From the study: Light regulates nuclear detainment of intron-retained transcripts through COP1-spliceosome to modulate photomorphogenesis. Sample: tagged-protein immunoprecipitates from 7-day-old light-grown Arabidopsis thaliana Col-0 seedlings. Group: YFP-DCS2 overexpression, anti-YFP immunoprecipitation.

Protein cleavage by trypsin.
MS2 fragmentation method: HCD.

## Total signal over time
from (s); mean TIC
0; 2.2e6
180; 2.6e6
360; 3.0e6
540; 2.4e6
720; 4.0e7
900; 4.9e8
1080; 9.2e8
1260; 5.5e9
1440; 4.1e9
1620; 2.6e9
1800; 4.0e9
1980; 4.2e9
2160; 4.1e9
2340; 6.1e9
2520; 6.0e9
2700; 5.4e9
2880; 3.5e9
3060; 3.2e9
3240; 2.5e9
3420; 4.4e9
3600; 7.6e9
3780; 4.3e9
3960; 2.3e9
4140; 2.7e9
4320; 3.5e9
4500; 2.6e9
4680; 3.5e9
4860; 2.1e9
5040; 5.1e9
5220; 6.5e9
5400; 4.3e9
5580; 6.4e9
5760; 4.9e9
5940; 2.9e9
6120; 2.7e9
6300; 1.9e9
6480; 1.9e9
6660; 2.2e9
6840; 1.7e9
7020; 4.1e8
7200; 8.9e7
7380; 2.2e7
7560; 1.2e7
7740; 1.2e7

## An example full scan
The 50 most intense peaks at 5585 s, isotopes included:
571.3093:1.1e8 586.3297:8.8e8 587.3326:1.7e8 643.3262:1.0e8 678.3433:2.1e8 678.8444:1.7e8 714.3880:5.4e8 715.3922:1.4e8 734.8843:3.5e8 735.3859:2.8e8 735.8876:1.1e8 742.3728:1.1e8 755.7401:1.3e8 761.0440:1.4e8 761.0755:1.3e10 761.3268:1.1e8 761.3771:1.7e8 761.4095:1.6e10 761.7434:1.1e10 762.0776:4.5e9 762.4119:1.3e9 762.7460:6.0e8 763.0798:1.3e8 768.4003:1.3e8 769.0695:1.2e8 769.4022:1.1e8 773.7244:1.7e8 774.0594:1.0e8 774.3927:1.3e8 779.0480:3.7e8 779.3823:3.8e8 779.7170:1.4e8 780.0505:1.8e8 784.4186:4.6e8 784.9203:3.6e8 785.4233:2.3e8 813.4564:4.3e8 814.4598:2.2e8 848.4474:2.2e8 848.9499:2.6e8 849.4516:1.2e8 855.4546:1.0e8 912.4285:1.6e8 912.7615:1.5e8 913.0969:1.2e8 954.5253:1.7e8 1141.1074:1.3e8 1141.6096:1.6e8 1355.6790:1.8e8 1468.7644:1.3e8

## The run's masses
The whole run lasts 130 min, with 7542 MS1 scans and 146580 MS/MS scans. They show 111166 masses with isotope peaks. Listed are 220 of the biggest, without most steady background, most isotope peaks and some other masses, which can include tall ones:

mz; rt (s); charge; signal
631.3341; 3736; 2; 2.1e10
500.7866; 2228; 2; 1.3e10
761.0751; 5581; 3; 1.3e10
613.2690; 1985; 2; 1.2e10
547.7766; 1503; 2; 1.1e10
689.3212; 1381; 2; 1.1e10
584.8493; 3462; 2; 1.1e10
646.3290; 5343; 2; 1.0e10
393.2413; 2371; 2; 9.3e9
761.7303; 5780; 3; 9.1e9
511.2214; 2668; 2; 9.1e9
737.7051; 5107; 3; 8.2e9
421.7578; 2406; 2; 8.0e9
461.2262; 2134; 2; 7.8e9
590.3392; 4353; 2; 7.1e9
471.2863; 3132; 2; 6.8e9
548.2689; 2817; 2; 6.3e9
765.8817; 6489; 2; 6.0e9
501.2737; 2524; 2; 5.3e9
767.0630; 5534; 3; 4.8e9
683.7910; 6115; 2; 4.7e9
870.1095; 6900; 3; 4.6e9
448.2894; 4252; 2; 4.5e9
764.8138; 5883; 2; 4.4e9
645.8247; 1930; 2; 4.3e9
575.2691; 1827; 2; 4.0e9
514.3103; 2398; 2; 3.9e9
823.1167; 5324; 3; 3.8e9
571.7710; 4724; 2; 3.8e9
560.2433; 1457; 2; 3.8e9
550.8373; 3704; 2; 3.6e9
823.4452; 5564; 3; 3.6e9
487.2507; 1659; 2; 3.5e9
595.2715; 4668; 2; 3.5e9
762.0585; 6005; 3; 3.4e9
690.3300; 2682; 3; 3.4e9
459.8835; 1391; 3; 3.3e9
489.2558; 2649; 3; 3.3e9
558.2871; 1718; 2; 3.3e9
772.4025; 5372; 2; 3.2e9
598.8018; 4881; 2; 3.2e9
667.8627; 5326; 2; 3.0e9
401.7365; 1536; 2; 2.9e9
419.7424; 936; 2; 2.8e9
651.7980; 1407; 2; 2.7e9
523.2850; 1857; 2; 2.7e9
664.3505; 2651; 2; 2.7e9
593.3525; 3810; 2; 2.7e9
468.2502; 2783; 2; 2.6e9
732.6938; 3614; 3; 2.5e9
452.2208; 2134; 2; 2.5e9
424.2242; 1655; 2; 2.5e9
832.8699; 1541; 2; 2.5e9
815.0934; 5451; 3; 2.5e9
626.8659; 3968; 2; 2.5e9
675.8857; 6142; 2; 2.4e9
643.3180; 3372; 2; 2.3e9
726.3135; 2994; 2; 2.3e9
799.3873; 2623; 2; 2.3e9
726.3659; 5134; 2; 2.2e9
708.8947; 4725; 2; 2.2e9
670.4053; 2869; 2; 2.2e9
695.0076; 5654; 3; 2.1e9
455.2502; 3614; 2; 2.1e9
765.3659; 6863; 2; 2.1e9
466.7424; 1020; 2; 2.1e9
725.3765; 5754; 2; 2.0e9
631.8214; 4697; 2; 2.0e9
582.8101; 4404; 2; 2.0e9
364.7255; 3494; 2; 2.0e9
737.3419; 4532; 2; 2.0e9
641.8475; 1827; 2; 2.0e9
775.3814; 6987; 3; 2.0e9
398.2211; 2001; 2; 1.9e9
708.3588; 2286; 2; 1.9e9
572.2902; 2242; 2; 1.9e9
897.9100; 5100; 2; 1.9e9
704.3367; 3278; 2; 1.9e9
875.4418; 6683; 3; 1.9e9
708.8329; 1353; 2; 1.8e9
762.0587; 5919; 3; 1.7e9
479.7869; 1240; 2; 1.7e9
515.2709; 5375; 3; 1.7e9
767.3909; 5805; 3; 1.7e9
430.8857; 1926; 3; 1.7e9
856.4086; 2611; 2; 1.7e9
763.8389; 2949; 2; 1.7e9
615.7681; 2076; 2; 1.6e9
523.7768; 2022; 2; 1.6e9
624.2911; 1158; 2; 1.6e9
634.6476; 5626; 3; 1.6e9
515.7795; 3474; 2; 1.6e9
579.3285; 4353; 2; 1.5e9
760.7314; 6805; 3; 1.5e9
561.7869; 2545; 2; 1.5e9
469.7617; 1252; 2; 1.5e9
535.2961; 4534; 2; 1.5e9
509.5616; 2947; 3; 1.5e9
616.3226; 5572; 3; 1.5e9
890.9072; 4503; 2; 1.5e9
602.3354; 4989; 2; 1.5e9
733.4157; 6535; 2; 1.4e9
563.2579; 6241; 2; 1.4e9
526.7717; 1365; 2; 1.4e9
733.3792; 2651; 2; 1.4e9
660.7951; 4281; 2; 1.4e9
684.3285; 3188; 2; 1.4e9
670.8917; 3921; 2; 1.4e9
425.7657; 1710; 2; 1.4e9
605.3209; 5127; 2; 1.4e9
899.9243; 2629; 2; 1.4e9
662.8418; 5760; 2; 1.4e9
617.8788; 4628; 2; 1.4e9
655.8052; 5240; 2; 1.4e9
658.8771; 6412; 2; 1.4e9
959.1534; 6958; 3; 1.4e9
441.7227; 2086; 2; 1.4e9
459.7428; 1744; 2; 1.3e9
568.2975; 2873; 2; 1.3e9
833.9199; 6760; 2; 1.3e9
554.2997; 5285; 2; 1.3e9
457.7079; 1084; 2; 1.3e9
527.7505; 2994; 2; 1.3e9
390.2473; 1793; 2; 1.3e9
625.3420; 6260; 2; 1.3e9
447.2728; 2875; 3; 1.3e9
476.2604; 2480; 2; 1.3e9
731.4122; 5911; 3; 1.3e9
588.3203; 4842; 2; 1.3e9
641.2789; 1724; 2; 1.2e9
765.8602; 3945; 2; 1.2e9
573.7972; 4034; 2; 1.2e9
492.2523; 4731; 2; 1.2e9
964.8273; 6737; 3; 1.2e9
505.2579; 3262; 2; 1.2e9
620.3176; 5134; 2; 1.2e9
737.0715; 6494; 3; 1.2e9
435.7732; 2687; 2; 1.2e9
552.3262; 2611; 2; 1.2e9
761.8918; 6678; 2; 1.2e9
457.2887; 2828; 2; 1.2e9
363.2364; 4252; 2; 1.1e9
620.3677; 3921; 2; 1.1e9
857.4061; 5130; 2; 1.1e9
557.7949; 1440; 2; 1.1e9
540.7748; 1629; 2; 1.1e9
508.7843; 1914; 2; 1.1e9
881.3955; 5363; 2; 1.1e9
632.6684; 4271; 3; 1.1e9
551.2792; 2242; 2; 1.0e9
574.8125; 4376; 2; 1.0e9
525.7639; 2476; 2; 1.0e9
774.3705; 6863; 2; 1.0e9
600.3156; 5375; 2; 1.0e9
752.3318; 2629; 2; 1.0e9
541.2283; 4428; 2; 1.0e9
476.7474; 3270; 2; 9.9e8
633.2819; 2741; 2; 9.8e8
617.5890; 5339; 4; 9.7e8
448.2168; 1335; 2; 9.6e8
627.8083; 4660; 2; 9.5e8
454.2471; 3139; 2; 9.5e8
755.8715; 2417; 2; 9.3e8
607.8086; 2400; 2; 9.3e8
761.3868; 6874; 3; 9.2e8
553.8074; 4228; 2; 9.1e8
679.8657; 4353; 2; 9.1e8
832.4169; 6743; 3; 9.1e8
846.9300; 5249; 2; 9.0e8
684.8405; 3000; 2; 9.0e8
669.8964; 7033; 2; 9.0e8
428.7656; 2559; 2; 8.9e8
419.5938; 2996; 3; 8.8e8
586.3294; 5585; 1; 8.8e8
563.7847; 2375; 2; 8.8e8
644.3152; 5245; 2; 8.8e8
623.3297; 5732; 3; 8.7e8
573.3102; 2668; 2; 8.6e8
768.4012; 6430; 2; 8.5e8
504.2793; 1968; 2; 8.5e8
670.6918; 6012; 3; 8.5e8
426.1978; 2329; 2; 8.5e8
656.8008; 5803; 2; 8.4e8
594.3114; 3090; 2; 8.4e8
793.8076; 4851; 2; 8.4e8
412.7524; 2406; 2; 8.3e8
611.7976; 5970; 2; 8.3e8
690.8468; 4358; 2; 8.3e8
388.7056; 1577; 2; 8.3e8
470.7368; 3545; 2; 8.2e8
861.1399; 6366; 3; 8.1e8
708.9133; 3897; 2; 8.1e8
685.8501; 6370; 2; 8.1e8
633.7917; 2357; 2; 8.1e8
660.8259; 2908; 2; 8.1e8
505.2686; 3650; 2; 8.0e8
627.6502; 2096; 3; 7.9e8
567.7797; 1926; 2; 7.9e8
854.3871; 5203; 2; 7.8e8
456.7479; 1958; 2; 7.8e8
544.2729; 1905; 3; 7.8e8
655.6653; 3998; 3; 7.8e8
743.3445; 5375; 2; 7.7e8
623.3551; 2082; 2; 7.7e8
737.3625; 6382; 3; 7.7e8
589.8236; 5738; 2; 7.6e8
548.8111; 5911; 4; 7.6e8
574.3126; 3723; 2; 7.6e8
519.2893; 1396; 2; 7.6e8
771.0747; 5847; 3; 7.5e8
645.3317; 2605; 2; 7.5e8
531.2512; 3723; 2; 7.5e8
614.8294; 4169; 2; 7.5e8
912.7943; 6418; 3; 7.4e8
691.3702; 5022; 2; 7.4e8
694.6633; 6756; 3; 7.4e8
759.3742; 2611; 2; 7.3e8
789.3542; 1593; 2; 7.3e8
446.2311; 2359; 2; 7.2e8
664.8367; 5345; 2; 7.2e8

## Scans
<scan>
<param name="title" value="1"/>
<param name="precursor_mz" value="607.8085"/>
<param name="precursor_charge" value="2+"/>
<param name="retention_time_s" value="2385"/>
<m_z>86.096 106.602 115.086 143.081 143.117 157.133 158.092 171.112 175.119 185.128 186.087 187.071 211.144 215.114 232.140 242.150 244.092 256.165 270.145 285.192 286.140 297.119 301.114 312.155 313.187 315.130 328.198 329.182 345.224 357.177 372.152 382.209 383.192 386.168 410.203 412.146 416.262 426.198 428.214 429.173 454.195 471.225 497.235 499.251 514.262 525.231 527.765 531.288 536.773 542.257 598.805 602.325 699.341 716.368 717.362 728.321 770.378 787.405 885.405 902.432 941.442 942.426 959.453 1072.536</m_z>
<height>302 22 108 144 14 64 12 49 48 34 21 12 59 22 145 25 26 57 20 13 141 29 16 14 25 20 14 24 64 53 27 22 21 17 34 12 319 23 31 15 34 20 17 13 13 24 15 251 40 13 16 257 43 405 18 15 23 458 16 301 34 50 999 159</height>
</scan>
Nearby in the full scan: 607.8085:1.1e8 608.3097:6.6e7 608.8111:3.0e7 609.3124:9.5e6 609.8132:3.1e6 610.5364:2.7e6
Candidates:
- [Acetyl]-EKQGGAQELGR	0.99
Ions assigned:
86.096,imm. L/I
158.092,y1-NH3
175.119,y1
186.087,int GGA
215.114,y2-NH3
232.140,y2
328.198,y3-NH3
345.224,y3
386.168,int GAQE
410.203,b3-H2O
428.214,b3
514.262,a5
525.231,b5-NH3
542.257,b5
598.805,p-H2O^2+
602.325,y5
770.378,y8-NH3
787.405,y8

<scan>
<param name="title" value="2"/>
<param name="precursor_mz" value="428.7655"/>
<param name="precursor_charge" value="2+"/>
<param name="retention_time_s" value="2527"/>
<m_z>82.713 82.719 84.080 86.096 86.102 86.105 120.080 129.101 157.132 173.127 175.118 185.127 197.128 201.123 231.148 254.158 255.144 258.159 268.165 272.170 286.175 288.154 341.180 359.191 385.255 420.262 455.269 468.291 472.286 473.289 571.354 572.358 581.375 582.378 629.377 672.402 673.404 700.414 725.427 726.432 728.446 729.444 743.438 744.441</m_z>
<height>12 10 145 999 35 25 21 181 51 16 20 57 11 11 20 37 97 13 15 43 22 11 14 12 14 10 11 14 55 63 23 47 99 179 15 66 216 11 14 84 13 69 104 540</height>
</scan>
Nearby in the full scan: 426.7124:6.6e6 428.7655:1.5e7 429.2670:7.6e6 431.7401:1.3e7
Candidates:
- ALTVSRPI	0.50
Ions assigned:
86.096,imm. L/I
157.132,a2
185.127,b2
268.165,b3-H2O
286.175,b3
288.154,int TVS
385.255,y3
571.354,y5
672.402,y6
725.427,b7

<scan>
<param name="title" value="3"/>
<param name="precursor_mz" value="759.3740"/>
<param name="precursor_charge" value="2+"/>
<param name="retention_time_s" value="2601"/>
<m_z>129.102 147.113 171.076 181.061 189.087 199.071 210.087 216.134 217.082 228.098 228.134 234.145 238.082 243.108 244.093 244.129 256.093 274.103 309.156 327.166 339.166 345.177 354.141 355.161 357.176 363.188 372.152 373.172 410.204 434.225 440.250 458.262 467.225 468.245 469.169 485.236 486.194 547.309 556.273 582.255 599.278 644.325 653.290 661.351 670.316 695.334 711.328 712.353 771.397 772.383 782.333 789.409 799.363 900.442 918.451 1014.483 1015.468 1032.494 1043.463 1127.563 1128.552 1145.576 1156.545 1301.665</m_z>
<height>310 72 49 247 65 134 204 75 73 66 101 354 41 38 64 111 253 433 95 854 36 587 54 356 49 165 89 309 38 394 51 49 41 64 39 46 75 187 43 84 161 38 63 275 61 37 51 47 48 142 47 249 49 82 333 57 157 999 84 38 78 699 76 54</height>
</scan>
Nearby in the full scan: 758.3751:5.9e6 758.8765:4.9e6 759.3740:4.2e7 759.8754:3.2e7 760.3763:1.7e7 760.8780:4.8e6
Candidates:
- ESGVINEQNLAESK	0.50
- ESGVINEQNIAESK	0.50
Leucine and isoleucine cannot be told apart here.
Ions assigned, assuming the first:
129.102,y1-H2O
147.113,y1
189.087,a2
199.071,b2-H2O
216.134,y2-H2O
217.082,b2
228.134,int IN
234.145,y2
243.108,int QN
244.093,int NE
244.129,int SGV
256.093,b3-H2O
274.103,b3
339.166,int INE-H2O
345.177,y3-H2O
354.141,int NEQ-H2O
355.161,b4-H2O
357.176,int INE
363.188,y3
372.152,int NEQ
373.172,b4
434.225,y4
468.245,b5-H2O
485.236,int INEQ
486.194,int NEQN
547.309,y5
644.325,y6-NH3
661.351,y6
711.328,b7-H2O
771.397,y7-H2O
772.383,y7-NH3
789.409,y7
900.442,y8-H2O
918.451,y8
1014.483,y9-H2O
1015.468,y9-NH3
1032.494,y9
1127.563,y10-H2O
1128.552,y10-NH3
1145.576,y10
1301.665,y12

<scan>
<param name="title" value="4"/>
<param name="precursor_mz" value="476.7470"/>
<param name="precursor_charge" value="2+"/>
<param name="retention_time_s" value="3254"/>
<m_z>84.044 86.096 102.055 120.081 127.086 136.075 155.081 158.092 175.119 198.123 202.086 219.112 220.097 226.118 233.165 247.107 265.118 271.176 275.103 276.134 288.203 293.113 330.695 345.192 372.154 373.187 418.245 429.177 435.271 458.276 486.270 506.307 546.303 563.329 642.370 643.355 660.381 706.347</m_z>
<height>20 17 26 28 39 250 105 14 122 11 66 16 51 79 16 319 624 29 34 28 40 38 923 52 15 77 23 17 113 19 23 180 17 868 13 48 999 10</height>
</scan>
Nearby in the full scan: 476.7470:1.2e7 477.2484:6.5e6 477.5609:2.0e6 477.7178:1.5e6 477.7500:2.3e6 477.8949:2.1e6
Candidates:
- EYPGAFIR	0.99
Ions assigned:
84.044,imm. E-H2O
86.096,imm. L/I
102.055,a1
120.081,imm. F
127.086,int PG-CO
136.075,imm. Y
155.081,int PG
158.092,y1-NH3
175.119,y1
219.112,int AF
226.118,int PGA
265.118,a2
271.176,y2-NH3
275.103,b2-H2O
276.134,int GAF
288.203,y2
293.113,b2
330.695,y6^2+
372.154,b3-H2O
373.187,int PGAF
418.245,y3-NH3
429.177,b4-H2O
435.271,y3
486.270,int PGAFI
506.307,y4
546.303,y5-NH3
563.329,y5
643.355,y6-NH3
660.381,y6

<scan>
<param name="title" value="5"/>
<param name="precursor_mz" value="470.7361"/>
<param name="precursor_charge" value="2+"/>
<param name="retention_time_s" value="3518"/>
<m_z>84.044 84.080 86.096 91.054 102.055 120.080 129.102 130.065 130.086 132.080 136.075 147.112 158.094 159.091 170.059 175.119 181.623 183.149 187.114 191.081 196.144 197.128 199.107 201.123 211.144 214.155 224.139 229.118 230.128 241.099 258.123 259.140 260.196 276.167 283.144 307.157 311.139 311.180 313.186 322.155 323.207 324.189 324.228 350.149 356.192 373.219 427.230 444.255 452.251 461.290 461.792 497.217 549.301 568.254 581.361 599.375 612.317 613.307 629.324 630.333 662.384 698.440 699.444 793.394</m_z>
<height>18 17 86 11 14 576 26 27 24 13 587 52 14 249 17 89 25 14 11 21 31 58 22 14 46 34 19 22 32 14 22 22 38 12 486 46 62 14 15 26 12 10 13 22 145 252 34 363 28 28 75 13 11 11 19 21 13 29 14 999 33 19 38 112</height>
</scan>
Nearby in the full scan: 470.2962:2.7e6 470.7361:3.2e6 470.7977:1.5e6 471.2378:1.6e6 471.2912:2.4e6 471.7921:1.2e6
Candidates:
- FYWAPTR	0.99
Ions assigned:
120.080,imm. F
136.075,imm. Y
158.094,y1-NH3
159.091,imm. W
175.119,y1
199.107,int PT
230.128,int WA-CO
258.123,int WA
259.140,y2-NH3
276.167,y2
283.144,a2
307.157,y5-NH3^2+
311.139,b2
322.155,int YW-CO
350.149,int YW
356.192,y3-NH3
373.219,y3
427.230,y4-NH3
444.255,y4
497.217,b3
568.254,b4
613.307,y5-NH3
630.333,y5
793.394,y6

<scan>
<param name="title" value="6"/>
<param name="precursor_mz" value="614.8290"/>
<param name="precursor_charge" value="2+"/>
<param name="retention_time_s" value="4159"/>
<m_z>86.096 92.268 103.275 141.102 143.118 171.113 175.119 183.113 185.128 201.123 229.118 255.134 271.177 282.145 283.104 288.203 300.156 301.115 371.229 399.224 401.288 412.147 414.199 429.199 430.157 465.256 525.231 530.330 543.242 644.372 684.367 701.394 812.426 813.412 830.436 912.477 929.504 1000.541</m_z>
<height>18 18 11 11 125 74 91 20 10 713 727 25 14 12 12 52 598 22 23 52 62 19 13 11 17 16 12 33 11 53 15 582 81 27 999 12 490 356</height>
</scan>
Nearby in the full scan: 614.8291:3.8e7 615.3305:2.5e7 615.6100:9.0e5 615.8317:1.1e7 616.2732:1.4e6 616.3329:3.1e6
Candidates:
- DLAVEGNEIIR	0.99
Ions assigned:
86.096,imm. L/I
143.118,int AV-CO
171.113,int AV
175.119,y1
185.128,int LA
201.123,a2
229.118,b2
271.177,y2-NH3
282.145,b3-H2O
283.104,int EGN-H2O
288.203,y2
300.156,b3
301.115,int EGN
371.229,a4
399.224,b4
401.288,y3
414.199,int GNEI
430.157,int EGNE
465.256,y8^2+
530.330,y4
644.372,y5
684.367,y6-NH3
701.394,y6
812.426,y7-H2O
813.412,y7-NH3
830.436,y7
912.477,y8-NH3
929.504,y8
1000.541,y9

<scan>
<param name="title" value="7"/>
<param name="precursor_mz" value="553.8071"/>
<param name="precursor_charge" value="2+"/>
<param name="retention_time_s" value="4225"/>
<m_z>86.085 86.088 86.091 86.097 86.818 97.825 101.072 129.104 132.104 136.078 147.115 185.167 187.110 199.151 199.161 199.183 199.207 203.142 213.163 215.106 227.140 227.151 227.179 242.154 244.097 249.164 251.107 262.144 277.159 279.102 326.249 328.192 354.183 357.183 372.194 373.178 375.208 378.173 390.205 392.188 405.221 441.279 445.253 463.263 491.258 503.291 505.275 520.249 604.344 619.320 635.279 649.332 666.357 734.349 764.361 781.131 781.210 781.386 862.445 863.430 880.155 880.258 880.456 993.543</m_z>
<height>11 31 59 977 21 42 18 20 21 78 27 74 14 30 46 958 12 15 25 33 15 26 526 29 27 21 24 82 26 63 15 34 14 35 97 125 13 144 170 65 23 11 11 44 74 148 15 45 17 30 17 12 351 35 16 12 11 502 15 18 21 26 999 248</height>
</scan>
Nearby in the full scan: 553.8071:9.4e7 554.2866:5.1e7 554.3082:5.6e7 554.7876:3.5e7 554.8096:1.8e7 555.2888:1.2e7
Candidates:
- ILVDYLQDK	0.99
Ions assigned:
86.097,imm. L/I
101.072,imm. Q
129.104,y1-H2O
136.078,imm. Y
147.115,y1
185.167,int LV-CO
187.110,int VD-CO
199.183,a2
213.163,int LV
215.106,int VD
227.179,b2
242.154,int LQ
244.097,int QD
249.164,int YL-CO
251.107,int DY-CO
262.144,y2
277.159,int YL
279.102,int DY
326.249,b3
328.192,int LVD
357.183,int LQD
372.194,y3-H2O
373.178,y3-NH3
378.173,int VDY
390.205,y3
392.188,int DYL
405.221,int YLQ
441.279,b4
491.258,int LVDY
503.291,y4
520.249,int DYLQ
604.344,b5
649.332,y5-NH3
666.357,y5
764.361,y6-NH3
781.386,y6
862.445,y7-H2O
863.430,y7-NH3
880.456,y7
993.543,y8

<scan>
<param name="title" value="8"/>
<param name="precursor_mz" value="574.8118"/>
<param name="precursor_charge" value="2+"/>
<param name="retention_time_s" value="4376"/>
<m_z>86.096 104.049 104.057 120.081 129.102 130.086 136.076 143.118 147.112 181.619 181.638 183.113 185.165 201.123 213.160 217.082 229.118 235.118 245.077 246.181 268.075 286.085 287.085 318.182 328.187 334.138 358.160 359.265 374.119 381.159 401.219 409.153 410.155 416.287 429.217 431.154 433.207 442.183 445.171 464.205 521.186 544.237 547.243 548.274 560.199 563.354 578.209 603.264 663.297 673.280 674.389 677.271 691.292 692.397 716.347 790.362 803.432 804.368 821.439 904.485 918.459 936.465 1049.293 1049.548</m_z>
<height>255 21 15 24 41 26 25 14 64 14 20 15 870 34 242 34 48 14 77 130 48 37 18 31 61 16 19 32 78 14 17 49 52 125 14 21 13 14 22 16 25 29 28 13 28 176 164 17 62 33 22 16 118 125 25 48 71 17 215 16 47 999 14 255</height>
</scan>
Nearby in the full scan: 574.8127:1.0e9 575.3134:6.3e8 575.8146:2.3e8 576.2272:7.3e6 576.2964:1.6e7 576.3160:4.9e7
Candidates:
- VLDEEFGIVK	0.99
Ions assigned:
86.096,imm. L/I
120.081,imm. F
129.102,y1-H2O
130.086,y1-NH3
147.112,y1
185.165,a2
201.123,int LD-CO
213.160,b2
217.082,int DE-CO
229.118,int LD
245.077,int DE
246.181,y2
318.182,int FGI
328.187,b3
334.138,int EFG
358.160,int LDE
359.265,y3
374.119,int DEE
416.287,y4
521.186,int DEEF
563.354,y5
674.389,y6-H2O
692.397,y6
790.362,b7
803.432,y7-H2O
821.439,y7
918.459,y8-H2O
936.465,y8
1049.548,y9

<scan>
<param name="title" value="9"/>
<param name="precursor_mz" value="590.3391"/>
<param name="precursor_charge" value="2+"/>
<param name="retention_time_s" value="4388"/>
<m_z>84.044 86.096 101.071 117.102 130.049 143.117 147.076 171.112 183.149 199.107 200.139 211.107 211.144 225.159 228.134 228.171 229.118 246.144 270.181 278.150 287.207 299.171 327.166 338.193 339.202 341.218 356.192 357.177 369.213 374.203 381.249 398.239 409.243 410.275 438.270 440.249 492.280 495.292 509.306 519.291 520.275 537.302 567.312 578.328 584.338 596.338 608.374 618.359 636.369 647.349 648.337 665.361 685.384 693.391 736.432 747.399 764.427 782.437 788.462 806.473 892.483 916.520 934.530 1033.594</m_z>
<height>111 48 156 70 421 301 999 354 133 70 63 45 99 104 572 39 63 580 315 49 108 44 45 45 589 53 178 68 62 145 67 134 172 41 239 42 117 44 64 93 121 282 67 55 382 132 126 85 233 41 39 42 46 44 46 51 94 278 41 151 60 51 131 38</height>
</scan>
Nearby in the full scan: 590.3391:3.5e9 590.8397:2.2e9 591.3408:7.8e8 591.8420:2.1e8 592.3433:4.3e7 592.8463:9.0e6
Candidates:
- GIVQPTPIQVQ	0.99
Ions assigned:
84.044,imm. Q-NH3
86.096,imm. L/I
101.071,imm. Q
130.049,y1-NH3
143.117,a2
147.076,y1
171.112,b2
183.149,int PI-CO
199.107,int PT
211.144,int PI
228.134,y2-H2O
229.118,y2-NH3
246.144,y2
270.181,b3
327.166,int QPT
339.202,int PIQ
341.218,int IVQ
356.192,y3-H2O
357.177,y3-NH3
374.203,y3
398.239,b4
409.243,int PTPI
438.270,int IVQP
440.249,int TPIQ
495.292,b5
537.302,int PTPIQ
567.312,y5-NH3
578.328,b6-H2O
584.338,y5
596.338,b6
636.369,int PTPIQV
685.384,y6
693.391,b7
764.427,y7-H2O
782.437,y7
788.462,b8-H2O
806.473,b8
892.483,y8-H2O
916.520,b9-H2O
934.530,b9
1033.594,b10

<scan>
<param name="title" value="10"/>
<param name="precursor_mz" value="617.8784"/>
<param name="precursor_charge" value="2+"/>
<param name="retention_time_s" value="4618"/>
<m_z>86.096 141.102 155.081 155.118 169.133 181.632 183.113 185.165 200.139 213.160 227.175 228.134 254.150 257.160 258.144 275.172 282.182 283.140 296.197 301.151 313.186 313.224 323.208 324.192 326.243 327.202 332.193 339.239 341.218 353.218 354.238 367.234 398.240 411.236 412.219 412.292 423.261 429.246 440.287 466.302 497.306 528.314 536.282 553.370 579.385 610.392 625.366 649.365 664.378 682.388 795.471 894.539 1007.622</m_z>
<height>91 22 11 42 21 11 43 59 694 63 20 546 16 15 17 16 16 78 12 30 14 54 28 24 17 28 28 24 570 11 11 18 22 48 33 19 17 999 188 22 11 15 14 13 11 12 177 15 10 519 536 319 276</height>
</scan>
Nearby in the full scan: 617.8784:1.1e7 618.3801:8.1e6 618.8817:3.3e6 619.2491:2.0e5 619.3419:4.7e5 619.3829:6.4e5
Candidates:
- NILVIGPVPGQK	0.99
Ions assigned:
86.096,imm. L/I
155.081,int GP
185.165,int LV-CO
200.139,a2
213.160,int LV
227.175,int IL
228.134,b2
254.150,int GPV
257.160,y2-H2O
258.144,y2-NH3
275.172,y2
283.140,int PGQ
313.186,y6^2+
313.224,a3
323.208,b3-H2O
324.192,b3-NH3
326.243,int ILV
332.193,y3
341.218,b3
367.234,int VIGP
398.240,y8^2+
411.236,y4-H2O
412.219,y4-NH3
412.292,a4
423.261,b4-NH3
429.246,y4
440.287,b4
528.314,y5
553.370,b5
610.392,b6
625.366,y6
682.388,y7
795.471,y8
894.539,y9
1007.622,y10

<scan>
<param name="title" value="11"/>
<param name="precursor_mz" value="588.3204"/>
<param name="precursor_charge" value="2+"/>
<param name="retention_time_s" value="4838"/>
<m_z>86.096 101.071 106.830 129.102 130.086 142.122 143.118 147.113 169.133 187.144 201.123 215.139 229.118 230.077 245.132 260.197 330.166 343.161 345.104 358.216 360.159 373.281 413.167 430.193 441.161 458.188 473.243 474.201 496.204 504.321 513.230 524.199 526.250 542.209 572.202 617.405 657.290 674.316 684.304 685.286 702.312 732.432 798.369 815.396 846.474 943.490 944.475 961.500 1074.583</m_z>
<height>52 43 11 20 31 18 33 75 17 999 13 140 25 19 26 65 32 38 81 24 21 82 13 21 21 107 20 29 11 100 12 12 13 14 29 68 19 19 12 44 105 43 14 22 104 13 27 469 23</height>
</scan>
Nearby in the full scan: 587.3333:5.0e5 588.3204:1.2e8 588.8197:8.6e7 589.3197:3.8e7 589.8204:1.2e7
Candidates:
- TLDNDIMLIK	0.99
Ions assigned:
86.096,imm. L/I
129.102,y1-H2O
130.086,y1-NH3
147.113,y1
187.144,a2
201.123,int LD-CO
215.139,b2
229.118,int LD
230.077,int DN
245.132,int IM
260.197,y2
330.166,b3
343.161,int LDN
345.104,int DND
358.216,int IML
360.159,int DIM
373.281,y3
458.188,int LDND
473.243,int DIML
474.201,int NDIM
504.321,y4
542.209,b5-NH3
617.405,y5
732.432,y6
846.474,y7
943.490,y8-H2O
944.475,y8-NH3
961.500,y8
1074.583,y9

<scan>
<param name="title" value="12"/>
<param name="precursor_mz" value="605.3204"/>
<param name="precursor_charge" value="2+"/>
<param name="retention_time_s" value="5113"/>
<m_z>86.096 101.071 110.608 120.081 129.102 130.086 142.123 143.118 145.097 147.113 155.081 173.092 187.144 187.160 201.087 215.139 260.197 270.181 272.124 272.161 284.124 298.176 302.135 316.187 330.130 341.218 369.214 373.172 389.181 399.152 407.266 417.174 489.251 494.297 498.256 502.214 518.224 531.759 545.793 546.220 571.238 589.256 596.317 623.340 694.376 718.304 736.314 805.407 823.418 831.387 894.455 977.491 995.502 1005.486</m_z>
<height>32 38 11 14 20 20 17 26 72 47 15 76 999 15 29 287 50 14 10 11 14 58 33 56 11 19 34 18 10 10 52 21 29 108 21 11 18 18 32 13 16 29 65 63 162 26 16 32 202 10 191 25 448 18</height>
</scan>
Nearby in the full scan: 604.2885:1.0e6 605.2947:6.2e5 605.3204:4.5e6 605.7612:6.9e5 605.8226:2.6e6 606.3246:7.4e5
Candidates:
- TLTAEAESFLK	0.99
Ions assigned:
86.096,imm. L/I
120.081,imm. F
129.102,y1-H2O
130.086,y1-NH3
145.097,int TA-CO
147.113,y1
155.081,int TA-H2O
173.092,int TA
187.144,a2
201.087,int AE
215.139,b2
260.197,y2
272.124,int AEA
284.124,int TAE-H2O
298.176,b3-H2O
302.135,int TAE
316.187,b3
330.130,int EAE
369.214,b4-H2O
373.172,int TAEA
407.266,y3
489.251,y9-H2O^2+
494.297,y4
498.256,y9^2+
545.793,y10-H2O^2+
596.317,p-H2O^2+
623.340,y5
694.376,y6
805.407,y7-H2O
823.418,y7
894.455,y8
977.491,y9-H2O
995.502,y9

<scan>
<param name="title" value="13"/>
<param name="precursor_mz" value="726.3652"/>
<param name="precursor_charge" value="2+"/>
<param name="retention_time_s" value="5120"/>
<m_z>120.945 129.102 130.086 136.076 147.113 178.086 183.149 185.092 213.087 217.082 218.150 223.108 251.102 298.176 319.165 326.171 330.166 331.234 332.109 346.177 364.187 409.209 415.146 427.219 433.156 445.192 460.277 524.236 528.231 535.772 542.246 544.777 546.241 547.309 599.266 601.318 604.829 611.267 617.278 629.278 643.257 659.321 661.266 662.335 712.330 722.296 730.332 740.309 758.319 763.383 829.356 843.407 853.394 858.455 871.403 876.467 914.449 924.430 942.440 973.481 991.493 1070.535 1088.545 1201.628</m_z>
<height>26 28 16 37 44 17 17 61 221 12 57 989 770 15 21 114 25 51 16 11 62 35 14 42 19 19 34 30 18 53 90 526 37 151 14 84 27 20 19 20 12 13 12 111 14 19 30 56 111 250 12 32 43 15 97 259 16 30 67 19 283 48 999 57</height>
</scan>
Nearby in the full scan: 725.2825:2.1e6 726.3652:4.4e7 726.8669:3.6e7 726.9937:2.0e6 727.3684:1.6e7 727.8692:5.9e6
Candidates:
- SYLPDLTDSELAK	0.99
Ions assigned:
129.102,y1-H2O
130.086,y1-NH3
136.076,imm. Y
147.113,y1
185.092,int PD-CO
213.087,int PD
217.082,int TD
218.150,y2
223.108,a2
251.102,b2
326.171,int LPD
330.166,int DLT
331.234,y3
332.109,int DSE
346.177,b3-H2O
364.187,b3
427.219,int PDLT
433.156,int TDSE
445.192,int DLTD
460.277,y4
535.772,y10-H2O^2+
542.246,int PDLTD
544.777,y10^2+
547.309,y5
601.318,y11^2+
629.278,int PDLTDS
662.335,y6
763.383,y7
858.455,y8-H2O
876.467,y8
973.481,y9-H2O
991.493,y9
1070.535,y10-H2O
1088.545,y10
1201.628,y11

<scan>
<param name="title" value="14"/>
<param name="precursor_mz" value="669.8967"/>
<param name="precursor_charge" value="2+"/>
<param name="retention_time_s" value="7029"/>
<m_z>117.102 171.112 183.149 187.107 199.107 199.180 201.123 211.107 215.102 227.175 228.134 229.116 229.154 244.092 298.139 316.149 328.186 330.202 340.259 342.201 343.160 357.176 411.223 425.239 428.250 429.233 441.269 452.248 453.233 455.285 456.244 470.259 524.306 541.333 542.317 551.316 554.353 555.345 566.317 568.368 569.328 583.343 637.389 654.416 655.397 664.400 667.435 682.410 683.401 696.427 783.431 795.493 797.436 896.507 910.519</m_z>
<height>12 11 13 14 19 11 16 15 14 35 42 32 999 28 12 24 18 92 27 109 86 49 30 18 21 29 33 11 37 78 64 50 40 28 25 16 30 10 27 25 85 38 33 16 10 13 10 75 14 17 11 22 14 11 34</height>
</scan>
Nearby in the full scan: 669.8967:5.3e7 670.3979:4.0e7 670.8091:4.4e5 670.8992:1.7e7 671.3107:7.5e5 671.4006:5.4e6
Candidates:
- VQDLLLLDVTPL	0.99
Ions assigned:
171.112,int TP-CO
187.107,int DV-CO
199.107,int TP
199.180,int LL-CO
201.123,int VT
211.107,b2-NH3
215.102,int DV
227.175,int LL
228.134,b2
229.116,int DL
229.154,y2
244.092,int QD
298.139,int DVT-H2O
316.149,int DVT
328.186,int LDV
330.202,y3
340.259,int LLL
342.201,int DLL
343.160,b3
357.176,int QDL
428.250,a4
429.233,int LDVT
441.269,int LLDV
455.285,int DLLL
456.244,b4
470.259,int QDLL
541.333,a5
551.316,b5-H2O
569.328,b5
654.416,a6
664.400,b6-H2O
682.410,b6
795.493,b7
910.519,b8

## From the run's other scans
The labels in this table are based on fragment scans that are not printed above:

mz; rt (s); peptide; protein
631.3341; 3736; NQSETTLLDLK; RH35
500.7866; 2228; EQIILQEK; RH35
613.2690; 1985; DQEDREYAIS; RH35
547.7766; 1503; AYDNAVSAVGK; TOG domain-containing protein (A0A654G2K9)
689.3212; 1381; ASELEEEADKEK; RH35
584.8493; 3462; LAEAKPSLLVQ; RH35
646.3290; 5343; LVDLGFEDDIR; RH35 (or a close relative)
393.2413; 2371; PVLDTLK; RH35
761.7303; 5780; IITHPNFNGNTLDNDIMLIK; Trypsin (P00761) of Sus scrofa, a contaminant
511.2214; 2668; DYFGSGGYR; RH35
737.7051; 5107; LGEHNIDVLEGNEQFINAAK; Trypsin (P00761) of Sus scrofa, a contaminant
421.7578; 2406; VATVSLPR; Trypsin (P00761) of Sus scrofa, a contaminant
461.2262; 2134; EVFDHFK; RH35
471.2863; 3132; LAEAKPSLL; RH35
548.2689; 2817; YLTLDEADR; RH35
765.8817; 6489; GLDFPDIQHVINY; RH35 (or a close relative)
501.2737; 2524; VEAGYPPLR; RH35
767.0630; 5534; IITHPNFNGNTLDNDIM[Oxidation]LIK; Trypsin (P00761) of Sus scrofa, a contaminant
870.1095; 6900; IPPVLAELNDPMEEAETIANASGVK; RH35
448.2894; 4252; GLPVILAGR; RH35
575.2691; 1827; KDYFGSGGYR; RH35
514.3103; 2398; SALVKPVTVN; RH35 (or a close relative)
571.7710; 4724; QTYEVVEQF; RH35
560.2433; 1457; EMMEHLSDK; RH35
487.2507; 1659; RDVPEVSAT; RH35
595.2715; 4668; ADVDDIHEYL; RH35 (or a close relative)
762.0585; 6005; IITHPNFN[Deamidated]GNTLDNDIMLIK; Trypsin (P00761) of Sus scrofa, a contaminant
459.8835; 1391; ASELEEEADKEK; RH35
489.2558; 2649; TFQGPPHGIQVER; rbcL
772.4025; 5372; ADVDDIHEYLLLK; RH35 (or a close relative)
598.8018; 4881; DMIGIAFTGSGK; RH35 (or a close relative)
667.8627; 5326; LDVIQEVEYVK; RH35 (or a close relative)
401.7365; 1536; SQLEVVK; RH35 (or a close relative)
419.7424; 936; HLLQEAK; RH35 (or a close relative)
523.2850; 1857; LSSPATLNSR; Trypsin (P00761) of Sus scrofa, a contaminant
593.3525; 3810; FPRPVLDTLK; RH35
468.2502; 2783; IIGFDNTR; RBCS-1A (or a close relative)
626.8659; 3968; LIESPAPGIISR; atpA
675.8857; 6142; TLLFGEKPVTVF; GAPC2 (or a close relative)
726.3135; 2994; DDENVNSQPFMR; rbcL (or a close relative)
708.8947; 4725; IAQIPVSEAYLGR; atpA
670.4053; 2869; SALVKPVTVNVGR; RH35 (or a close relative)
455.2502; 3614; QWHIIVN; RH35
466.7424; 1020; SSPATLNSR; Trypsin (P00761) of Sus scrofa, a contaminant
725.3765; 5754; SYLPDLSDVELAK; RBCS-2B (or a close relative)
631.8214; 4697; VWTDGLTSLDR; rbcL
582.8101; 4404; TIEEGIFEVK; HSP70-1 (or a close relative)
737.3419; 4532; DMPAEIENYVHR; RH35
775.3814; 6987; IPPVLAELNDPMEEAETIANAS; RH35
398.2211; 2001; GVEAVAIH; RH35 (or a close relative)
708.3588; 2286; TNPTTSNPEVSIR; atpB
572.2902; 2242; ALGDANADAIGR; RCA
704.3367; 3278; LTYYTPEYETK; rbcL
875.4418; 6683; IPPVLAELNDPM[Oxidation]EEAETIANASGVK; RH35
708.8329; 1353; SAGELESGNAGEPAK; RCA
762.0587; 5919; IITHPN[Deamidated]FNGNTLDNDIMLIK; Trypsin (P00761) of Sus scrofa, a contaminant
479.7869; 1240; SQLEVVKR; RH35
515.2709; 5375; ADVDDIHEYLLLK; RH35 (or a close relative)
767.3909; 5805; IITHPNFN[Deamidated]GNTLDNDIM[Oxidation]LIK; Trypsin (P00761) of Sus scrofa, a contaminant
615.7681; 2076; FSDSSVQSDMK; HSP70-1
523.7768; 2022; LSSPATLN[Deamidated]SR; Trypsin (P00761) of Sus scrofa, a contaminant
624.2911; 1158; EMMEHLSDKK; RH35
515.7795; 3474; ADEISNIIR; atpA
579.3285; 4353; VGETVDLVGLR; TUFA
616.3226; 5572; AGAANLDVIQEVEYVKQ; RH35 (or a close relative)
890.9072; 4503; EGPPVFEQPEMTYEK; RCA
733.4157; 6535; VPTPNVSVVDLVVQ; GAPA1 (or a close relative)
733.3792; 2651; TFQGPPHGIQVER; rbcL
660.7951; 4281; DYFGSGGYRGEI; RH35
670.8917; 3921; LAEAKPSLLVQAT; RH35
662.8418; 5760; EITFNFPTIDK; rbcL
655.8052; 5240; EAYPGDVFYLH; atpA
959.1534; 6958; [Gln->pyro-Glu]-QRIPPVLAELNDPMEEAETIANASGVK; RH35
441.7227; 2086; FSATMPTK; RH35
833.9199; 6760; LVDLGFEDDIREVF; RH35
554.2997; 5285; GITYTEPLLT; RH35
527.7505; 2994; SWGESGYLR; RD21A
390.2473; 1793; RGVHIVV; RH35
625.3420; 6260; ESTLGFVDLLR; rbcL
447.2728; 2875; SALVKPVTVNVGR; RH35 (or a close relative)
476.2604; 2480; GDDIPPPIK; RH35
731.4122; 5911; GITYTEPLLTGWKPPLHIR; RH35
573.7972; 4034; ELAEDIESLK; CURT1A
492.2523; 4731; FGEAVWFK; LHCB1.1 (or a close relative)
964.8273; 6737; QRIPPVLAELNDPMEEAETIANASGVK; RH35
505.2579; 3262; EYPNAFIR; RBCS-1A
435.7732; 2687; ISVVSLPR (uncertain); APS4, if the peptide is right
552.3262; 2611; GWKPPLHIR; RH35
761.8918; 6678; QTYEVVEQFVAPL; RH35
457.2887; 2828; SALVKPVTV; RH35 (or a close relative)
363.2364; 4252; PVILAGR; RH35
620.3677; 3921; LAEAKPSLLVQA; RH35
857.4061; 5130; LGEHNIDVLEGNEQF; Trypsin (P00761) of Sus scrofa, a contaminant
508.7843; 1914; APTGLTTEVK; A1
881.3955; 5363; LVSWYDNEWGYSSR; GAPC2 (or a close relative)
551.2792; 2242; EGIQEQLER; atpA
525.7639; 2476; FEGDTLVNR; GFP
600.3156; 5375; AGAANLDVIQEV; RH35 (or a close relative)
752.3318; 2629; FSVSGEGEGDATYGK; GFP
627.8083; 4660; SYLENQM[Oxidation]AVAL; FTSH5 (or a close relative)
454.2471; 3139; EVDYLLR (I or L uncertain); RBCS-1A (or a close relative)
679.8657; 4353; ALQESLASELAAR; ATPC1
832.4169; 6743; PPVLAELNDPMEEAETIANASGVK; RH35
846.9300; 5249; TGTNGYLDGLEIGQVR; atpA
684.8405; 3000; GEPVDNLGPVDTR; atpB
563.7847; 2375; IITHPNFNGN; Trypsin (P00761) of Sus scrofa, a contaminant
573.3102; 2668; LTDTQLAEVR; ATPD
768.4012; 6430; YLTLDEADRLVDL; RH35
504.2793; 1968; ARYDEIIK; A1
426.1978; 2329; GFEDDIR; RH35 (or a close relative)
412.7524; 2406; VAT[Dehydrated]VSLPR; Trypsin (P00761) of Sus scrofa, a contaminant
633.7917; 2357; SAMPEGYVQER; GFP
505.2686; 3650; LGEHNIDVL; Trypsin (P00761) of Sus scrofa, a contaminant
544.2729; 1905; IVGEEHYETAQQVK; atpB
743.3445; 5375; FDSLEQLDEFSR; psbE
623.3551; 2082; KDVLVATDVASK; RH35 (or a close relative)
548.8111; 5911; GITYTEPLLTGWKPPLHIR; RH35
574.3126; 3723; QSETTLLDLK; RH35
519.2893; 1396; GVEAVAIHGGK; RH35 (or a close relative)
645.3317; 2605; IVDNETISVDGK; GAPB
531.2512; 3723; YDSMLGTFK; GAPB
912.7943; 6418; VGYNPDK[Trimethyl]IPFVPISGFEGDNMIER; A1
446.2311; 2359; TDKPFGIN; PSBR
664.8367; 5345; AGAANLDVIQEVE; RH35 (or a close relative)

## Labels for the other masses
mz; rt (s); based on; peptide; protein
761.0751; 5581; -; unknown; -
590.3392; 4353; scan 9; GIVQPTPIQVQ; RH35
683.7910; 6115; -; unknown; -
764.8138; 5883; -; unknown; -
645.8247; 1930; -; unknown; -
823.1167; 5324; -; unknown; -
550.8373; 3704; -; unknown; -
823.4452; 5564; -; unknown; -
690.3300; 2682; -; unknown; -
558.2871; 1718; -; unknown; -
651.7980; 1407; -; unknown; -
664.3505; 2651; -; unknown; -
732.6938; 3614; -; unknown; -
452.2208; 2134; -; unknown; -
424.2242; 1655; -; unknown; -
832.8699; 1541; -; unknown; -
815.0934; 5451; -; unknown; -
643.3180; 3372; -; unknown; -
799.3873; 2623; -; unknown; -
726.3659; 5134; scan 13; SYLPDLTDSELAK; RBCS-1A
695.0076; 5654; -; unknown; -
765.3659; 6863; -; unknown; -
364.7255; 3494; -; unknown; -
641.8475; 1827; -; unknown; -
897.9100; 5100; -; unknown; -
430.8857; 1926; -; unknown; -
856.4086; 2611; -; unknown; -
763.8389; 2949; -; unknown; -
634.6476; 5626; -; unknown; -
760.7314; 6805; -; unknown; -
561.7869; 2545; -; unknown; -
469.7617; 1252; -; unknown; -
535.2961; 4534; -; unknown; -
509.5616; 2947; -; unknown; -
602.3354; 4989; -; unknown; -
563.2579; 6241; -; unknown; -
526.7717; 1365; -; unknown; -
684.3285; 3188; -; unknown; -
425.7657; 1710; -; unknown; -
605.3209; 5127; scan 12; TLTAEAESFLK; atpA
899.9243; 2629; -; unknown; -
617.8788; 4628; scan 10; NILVIGPVPGQK; petA
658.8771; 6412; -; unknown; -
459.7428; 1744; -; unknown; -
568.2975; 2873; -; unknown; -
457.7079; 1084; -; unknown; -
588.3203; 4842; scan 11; TLDNDIMLIK; Trypsin (P00761) of Sus scrofa, a contaminant
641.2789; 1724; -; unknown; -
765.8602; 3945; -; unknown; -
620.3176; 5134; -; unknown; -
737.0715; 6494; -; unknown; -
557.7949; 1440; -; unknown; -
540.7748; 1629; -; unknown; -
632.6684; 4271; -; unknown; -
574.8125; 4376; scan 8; VLDEEFGIVK; GAPB
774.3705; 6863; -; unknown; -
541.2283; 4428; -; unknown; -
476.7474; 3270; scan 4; EYPGAFIR; RBCS-2B (or a close relative)
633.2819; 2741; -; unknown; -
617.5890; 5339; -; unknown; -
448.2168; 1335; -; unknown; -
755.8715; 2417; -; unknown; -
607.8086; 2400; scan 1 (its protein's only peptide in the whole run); [Acetyl]-EKQGGAQELGR; Uncharacterized protein (A0A654ETT7) (rests on one peptide)
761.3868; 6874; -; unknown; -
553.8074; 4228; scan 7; ILVDYLQDK; RPL12A (or a close relative)
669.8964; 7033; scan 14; VQDLLLLDVTPL; HSP70-1 (or a close relative)
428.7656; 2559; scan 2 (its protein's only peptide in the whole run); ALTVSRPI (uncertain); BLOC-1-related complex subunit 5 (A0A1P8BC04), if the peptide is right (rests on one peptide)
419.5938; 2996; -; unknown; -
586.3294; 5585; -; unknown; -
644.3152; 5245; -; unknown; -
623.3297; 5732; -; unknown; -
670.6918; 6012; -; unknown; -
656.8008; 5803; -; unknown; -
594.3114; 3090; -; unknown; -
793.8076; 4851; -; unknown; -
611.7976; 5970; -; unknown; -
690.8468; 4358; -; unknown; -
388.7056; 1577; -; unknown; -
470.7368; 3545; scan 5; FYWAPTR; RCA
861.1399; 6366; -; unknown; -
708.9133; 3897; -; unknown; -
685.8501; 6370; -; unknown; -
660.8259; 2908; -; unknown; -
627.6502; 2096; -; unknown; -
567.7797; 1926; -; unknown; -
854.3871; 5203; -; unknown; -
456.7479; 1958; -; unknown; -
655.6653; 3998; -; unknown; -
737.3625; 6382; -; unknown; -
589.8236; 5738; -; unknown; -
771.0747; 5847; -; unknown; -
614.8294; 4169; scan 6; DLAVEGNEIIR; rbcL
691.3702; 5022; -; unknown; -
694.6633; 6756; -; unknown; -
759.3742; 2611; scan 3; ESGVINEQNLAESK (I or L uncertain); atpB
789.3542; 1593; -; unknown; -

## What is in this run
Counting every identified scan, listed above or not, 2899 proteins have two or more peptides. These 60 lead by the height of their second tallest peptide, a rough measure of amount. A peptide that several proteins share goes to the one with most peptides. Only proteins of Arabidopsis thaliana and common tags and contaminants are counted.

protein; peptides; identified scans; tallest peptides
DEAD-box ATP-dependent RNA helicase 35 (RH35, Q9LU46); 338; 2091; 2.1e10 1.3e10 1.2e10
Trypsin (P00761, Sus scrofa), a common contaminant; 52; 384; 9.1e9 8.2e9 8.0e9
Ribulose bisphosphate carboxylase large chain (rbcL, O03042); 79; 307; 3.3e9 2.3e9 2.0e9
ATP synthase subunit alpha, chloroplastic (atpA, P56757); 82; 257; 2.5e9 2.2e9 1.6e9
Ribulose bisphosphate carboxylase small subunit 1A, chloroplastic (RBCS-1A, P10795); 32; 82; 2.6e9 2.2e9 1.2e9
Ribulose bisphosphate carboxylase/oxygenase activase, chloroplastic (RCA, P10896); 105; 407; 1.9e9 1.8e9 1.5e9
Heat shock 70 kDa protein 1 (HSP70-1, P22953); 117; 407; 2.0e9 1.6e9 9.0e8
Glyceraldehyde-3-phosphate dehydrogenase GAPC2, cytosolic (GAPC2, Q9FX54); 63; 185; 2.4e9 1.1e9 4.3e8
Elongation factor 1-alpha 1 (A1, P0DH99); 43; 147; 1.8e9 1.1e9 8.5e8
Green fluorescent protein (GFP, P42212, Aequorea victoria); 29; 107; 1.0e9 1.0e9 9.5e8
Ribulose bisphosphate carboxylase small subunit 2B, chloroplastic (RBCS-2B, P10797) (or a close relative); 23; 67; 2.0e9 9.9e8 3.4e8
ATP synthase subunit beta, chloroplastic (atpB, P19366); 104; 319; 1.9e9 9.0e8 7.8e8
Glyceraldehyde-3-phosphate dehydrogenase GAPB, chloroplastic (GAPB, P25857); 43; 120; 1.0e9 7.5e8 7.5e8
Chlorophyll a-b binding protein 2, chloroplastic (LHCB1.1, P0CJ48) (or a close relative); 32; 85; 1.2e9 7.1e8 2.8e8
Glyceraldehyde-3-phosphate dehydrogenase GAPA1, chloroplastic (GAPA1, P25856); 60; 184; 1.4e9 6.5e8 5.2e8
Cytochrome b6 (petB, P56773); 8; 20; 6.3e8 5.9e8 2.6e8
Beta carbonic anhydrase 2, chloroplastic (BCA2, P42737); 28; 73; 6.8e8 5.3e8 2.4e8
ATP synthase gamma chain 1, chloroplastic (ATPC1, Q01908); 45; 108; 9.1e8 4.9e8 3.7e8
Protein CURVATURE THYLAKOID 1A, chloroplastic (CURT1A, O04616); 17; 48; 1.2e9 4.4e8 3.3e8
Chlorophyll a-b binding protein CP26, chloroplastic (LHCB5, Q9XF89); 36; 91; 4.2e8 4.2e8 3.0e8
Keratin, type I cytoskeletal 10 (KRT10, P13645, Homo sapiens), a common contaminant; 48; 147; 4.8e8 3.9e8 2.3e8
Tubulin alpha-2 chain (TUBA2, B9DGT7); 41; 112; 7.1e8 3.8e8 2.1e8
Cysteine proteinase RD21A (RD21A, P43297); 23; 72; 1.3e9 3.8e8 3.0e8
Chlorophyll a-b binding protein CP29.1, chloroplastic (LHCB4.1, Q07473); 4; 9; 7.2e8 3.4e8 1.8e7
Cytochrome f (petA, P56771); 35; 95; 1.4e9 3.2e8 2.3e8
Photosystem II 22 kDa protein, chloroplastic (PSBS, Q9XF91); 21; 53; 3.6e8 3.2e8 2.5e8
Elongation factor Tu, chloroplastic (TUFA, P17745); 41; 141; 1.5e9 3.1e8 2.6e8
Heat shock 70 kDa protein 3 (HSP70-3, O65719); 37; 109; 4.6e8 3.1e8 1.7e8
Photosystem II CP43 reaction center protein (psbC, P56778); 35; 92; 6.2e8 3.0e8 2.4e8
Actin-8 (ACT8, Q96293) (or a close relative); 50; 141; 3.4e8 2.9e8 2.8e8
Keratin, type II cytoskeletal 1 (KRT1, P04264, Homo sapiens), a common contaminant; 62; 192; 5.2e8 2.8e8 2.8e8
ATP synthase subunit b, chloroplastic (atpF, P56759); 17; 58; 3.0e8 2.8e8 1.4e8
Heat shock 70 kDa protein 6, chloroplastic (HSP70-6, Q9STW6); 55; 163; 5.3e8 2.7e8 2.4e8
ATP synthase subunit delta, chloroplastic (ATPD, Q9SSS9); 29; 78; 8.6e8 2.5e8 2.2e8
Photosystem I reaction center subunit III, chloroplastic (PSAF, Q9SHE8); 16; 29; 4.8e8 2.5e8 2.2e8
Protein PLASTID TRANSCRIPTIONALLY ACTIVE 16, chloroplastic (PTAC16, Q9STF2); 52; 132; 4.7e8 2.4e8 2.0e8
Beta carbonic anhydrase 1, chloroplastic (BCA1, P27140); 11; 33; 2.8e8 2.4e8 1.7e8
Chaperonin 60 subunit beta 1, chloroplastic (CPN60B1, P21240); 46; 119; 2.5e8 2.3e8 1.5e8
Glutamine synthetase, chloroplastic/mitochondrial (GLN2, Q43127); 30; 77; 2.4e8 2.3e8 1.4e8
Chlorophyll a-b binding protein, chloroplastic (AN1_LOCUS1714, A0A654EA44); 15; 42; 1.0e9 2.3e8 1.4e8
L-ascorbate peroxidase 1, cytosolic (APX1, Q05431); 39; 97; 4.0e8 2.2e8 1.7e8
Cytochrome b6-f complex iron-sulfur subunit, chloroplastic (petC, Q9ZR03); 29; 87; 3.4e8 2.2e8 1.6e8
Triose phosphate/phosphate translocator TPT, chloroplastic (TPT, Q9ZSR7); 9; 20; 2.4e8 2.2e8 8.1e7
Heat shock protein 90-2 (HSP90-2, P55737); 57; 190; 5.2e8 2.1e8 1.5e8
Oxygen-evolving enhancer protein 3-1, chloroplastic (PSBQ1, Q9XFT3); 10; 31; 2.7e8 2.1e8 1.2e8
Keratin, type I cytoskeletal 9 (KRT9, P35527, Homo sapiens), a common contaminant; 44; 149; 2.2e8 2.0e8 1.8e8
Photosystem II 10 kDa polypeptide, chloroplastic (PSBR, P27202); 15; 50; 7.2e8 2.0e8 1.0e8
Photosystem II CP47 reaction center protein (psbB, P56777); 42; 101; 2.9e8 1.9e8 1.1e8
Photosystem I chlorophyll a/b-binding protein 3-1, chloroplastic (LHCA3, Q9SY97); 16; 45; 1.9e8 1.9e8 1.7e8
Protein CURVATURE THYLAKOID 1B, chloroplastic (CURT1B, Q8LCA1); 14; 39; 6.1e8 1.9e8 5.9e7
Photosystem I P700 chlorophyll a apoprotein A1 (psaA, P56766); 32; 78; 3.5e8 1.8e8 1.7e8
Photosystem II D2 protein (psbD, P56761); 16; 47; 3.5e8 1.8e8 4.6e7
Chlorophyll a-b binding protein 4, chloroplastic (LHCA4, P27521); 17; 42; 1.9e8 1.8e8 1.4e8
Catalase-2 (CAT2, P25819); 50; 125; 3.6e8 1.7e8 1.1e8
Geranylgeranyl diphosphate reductase, chloroplastic (CHLP, Q9CA67); 38; 103; 2.0e8 1.7e8 1.6e8
Large ribosomal subunit protein uL6z/uL6y (RPL9B, P49209); 28; 102; 2.9e8 1.7e8 1.4e8
Small ribosomal subunit protein uS3c (rps3, P56798); 19; 49; 3.4e8 1.7e8 1.3e8
Oxygen-evolving enhancer protein 2-1, chloroplastic (PSBP1, Q42029); 6; 18; 2.7e8 1.7e8 4.8e7
Heat shock 70 kDa protein BIP1 (BIP1, Q9LKR3); 51; 150; 1.6e8 1.6e8 1.4e8
Tubulin beta-3 chain (TUBB3, Q9ASR0); 45; 156; 1.8e8 1.5e8 1.3e8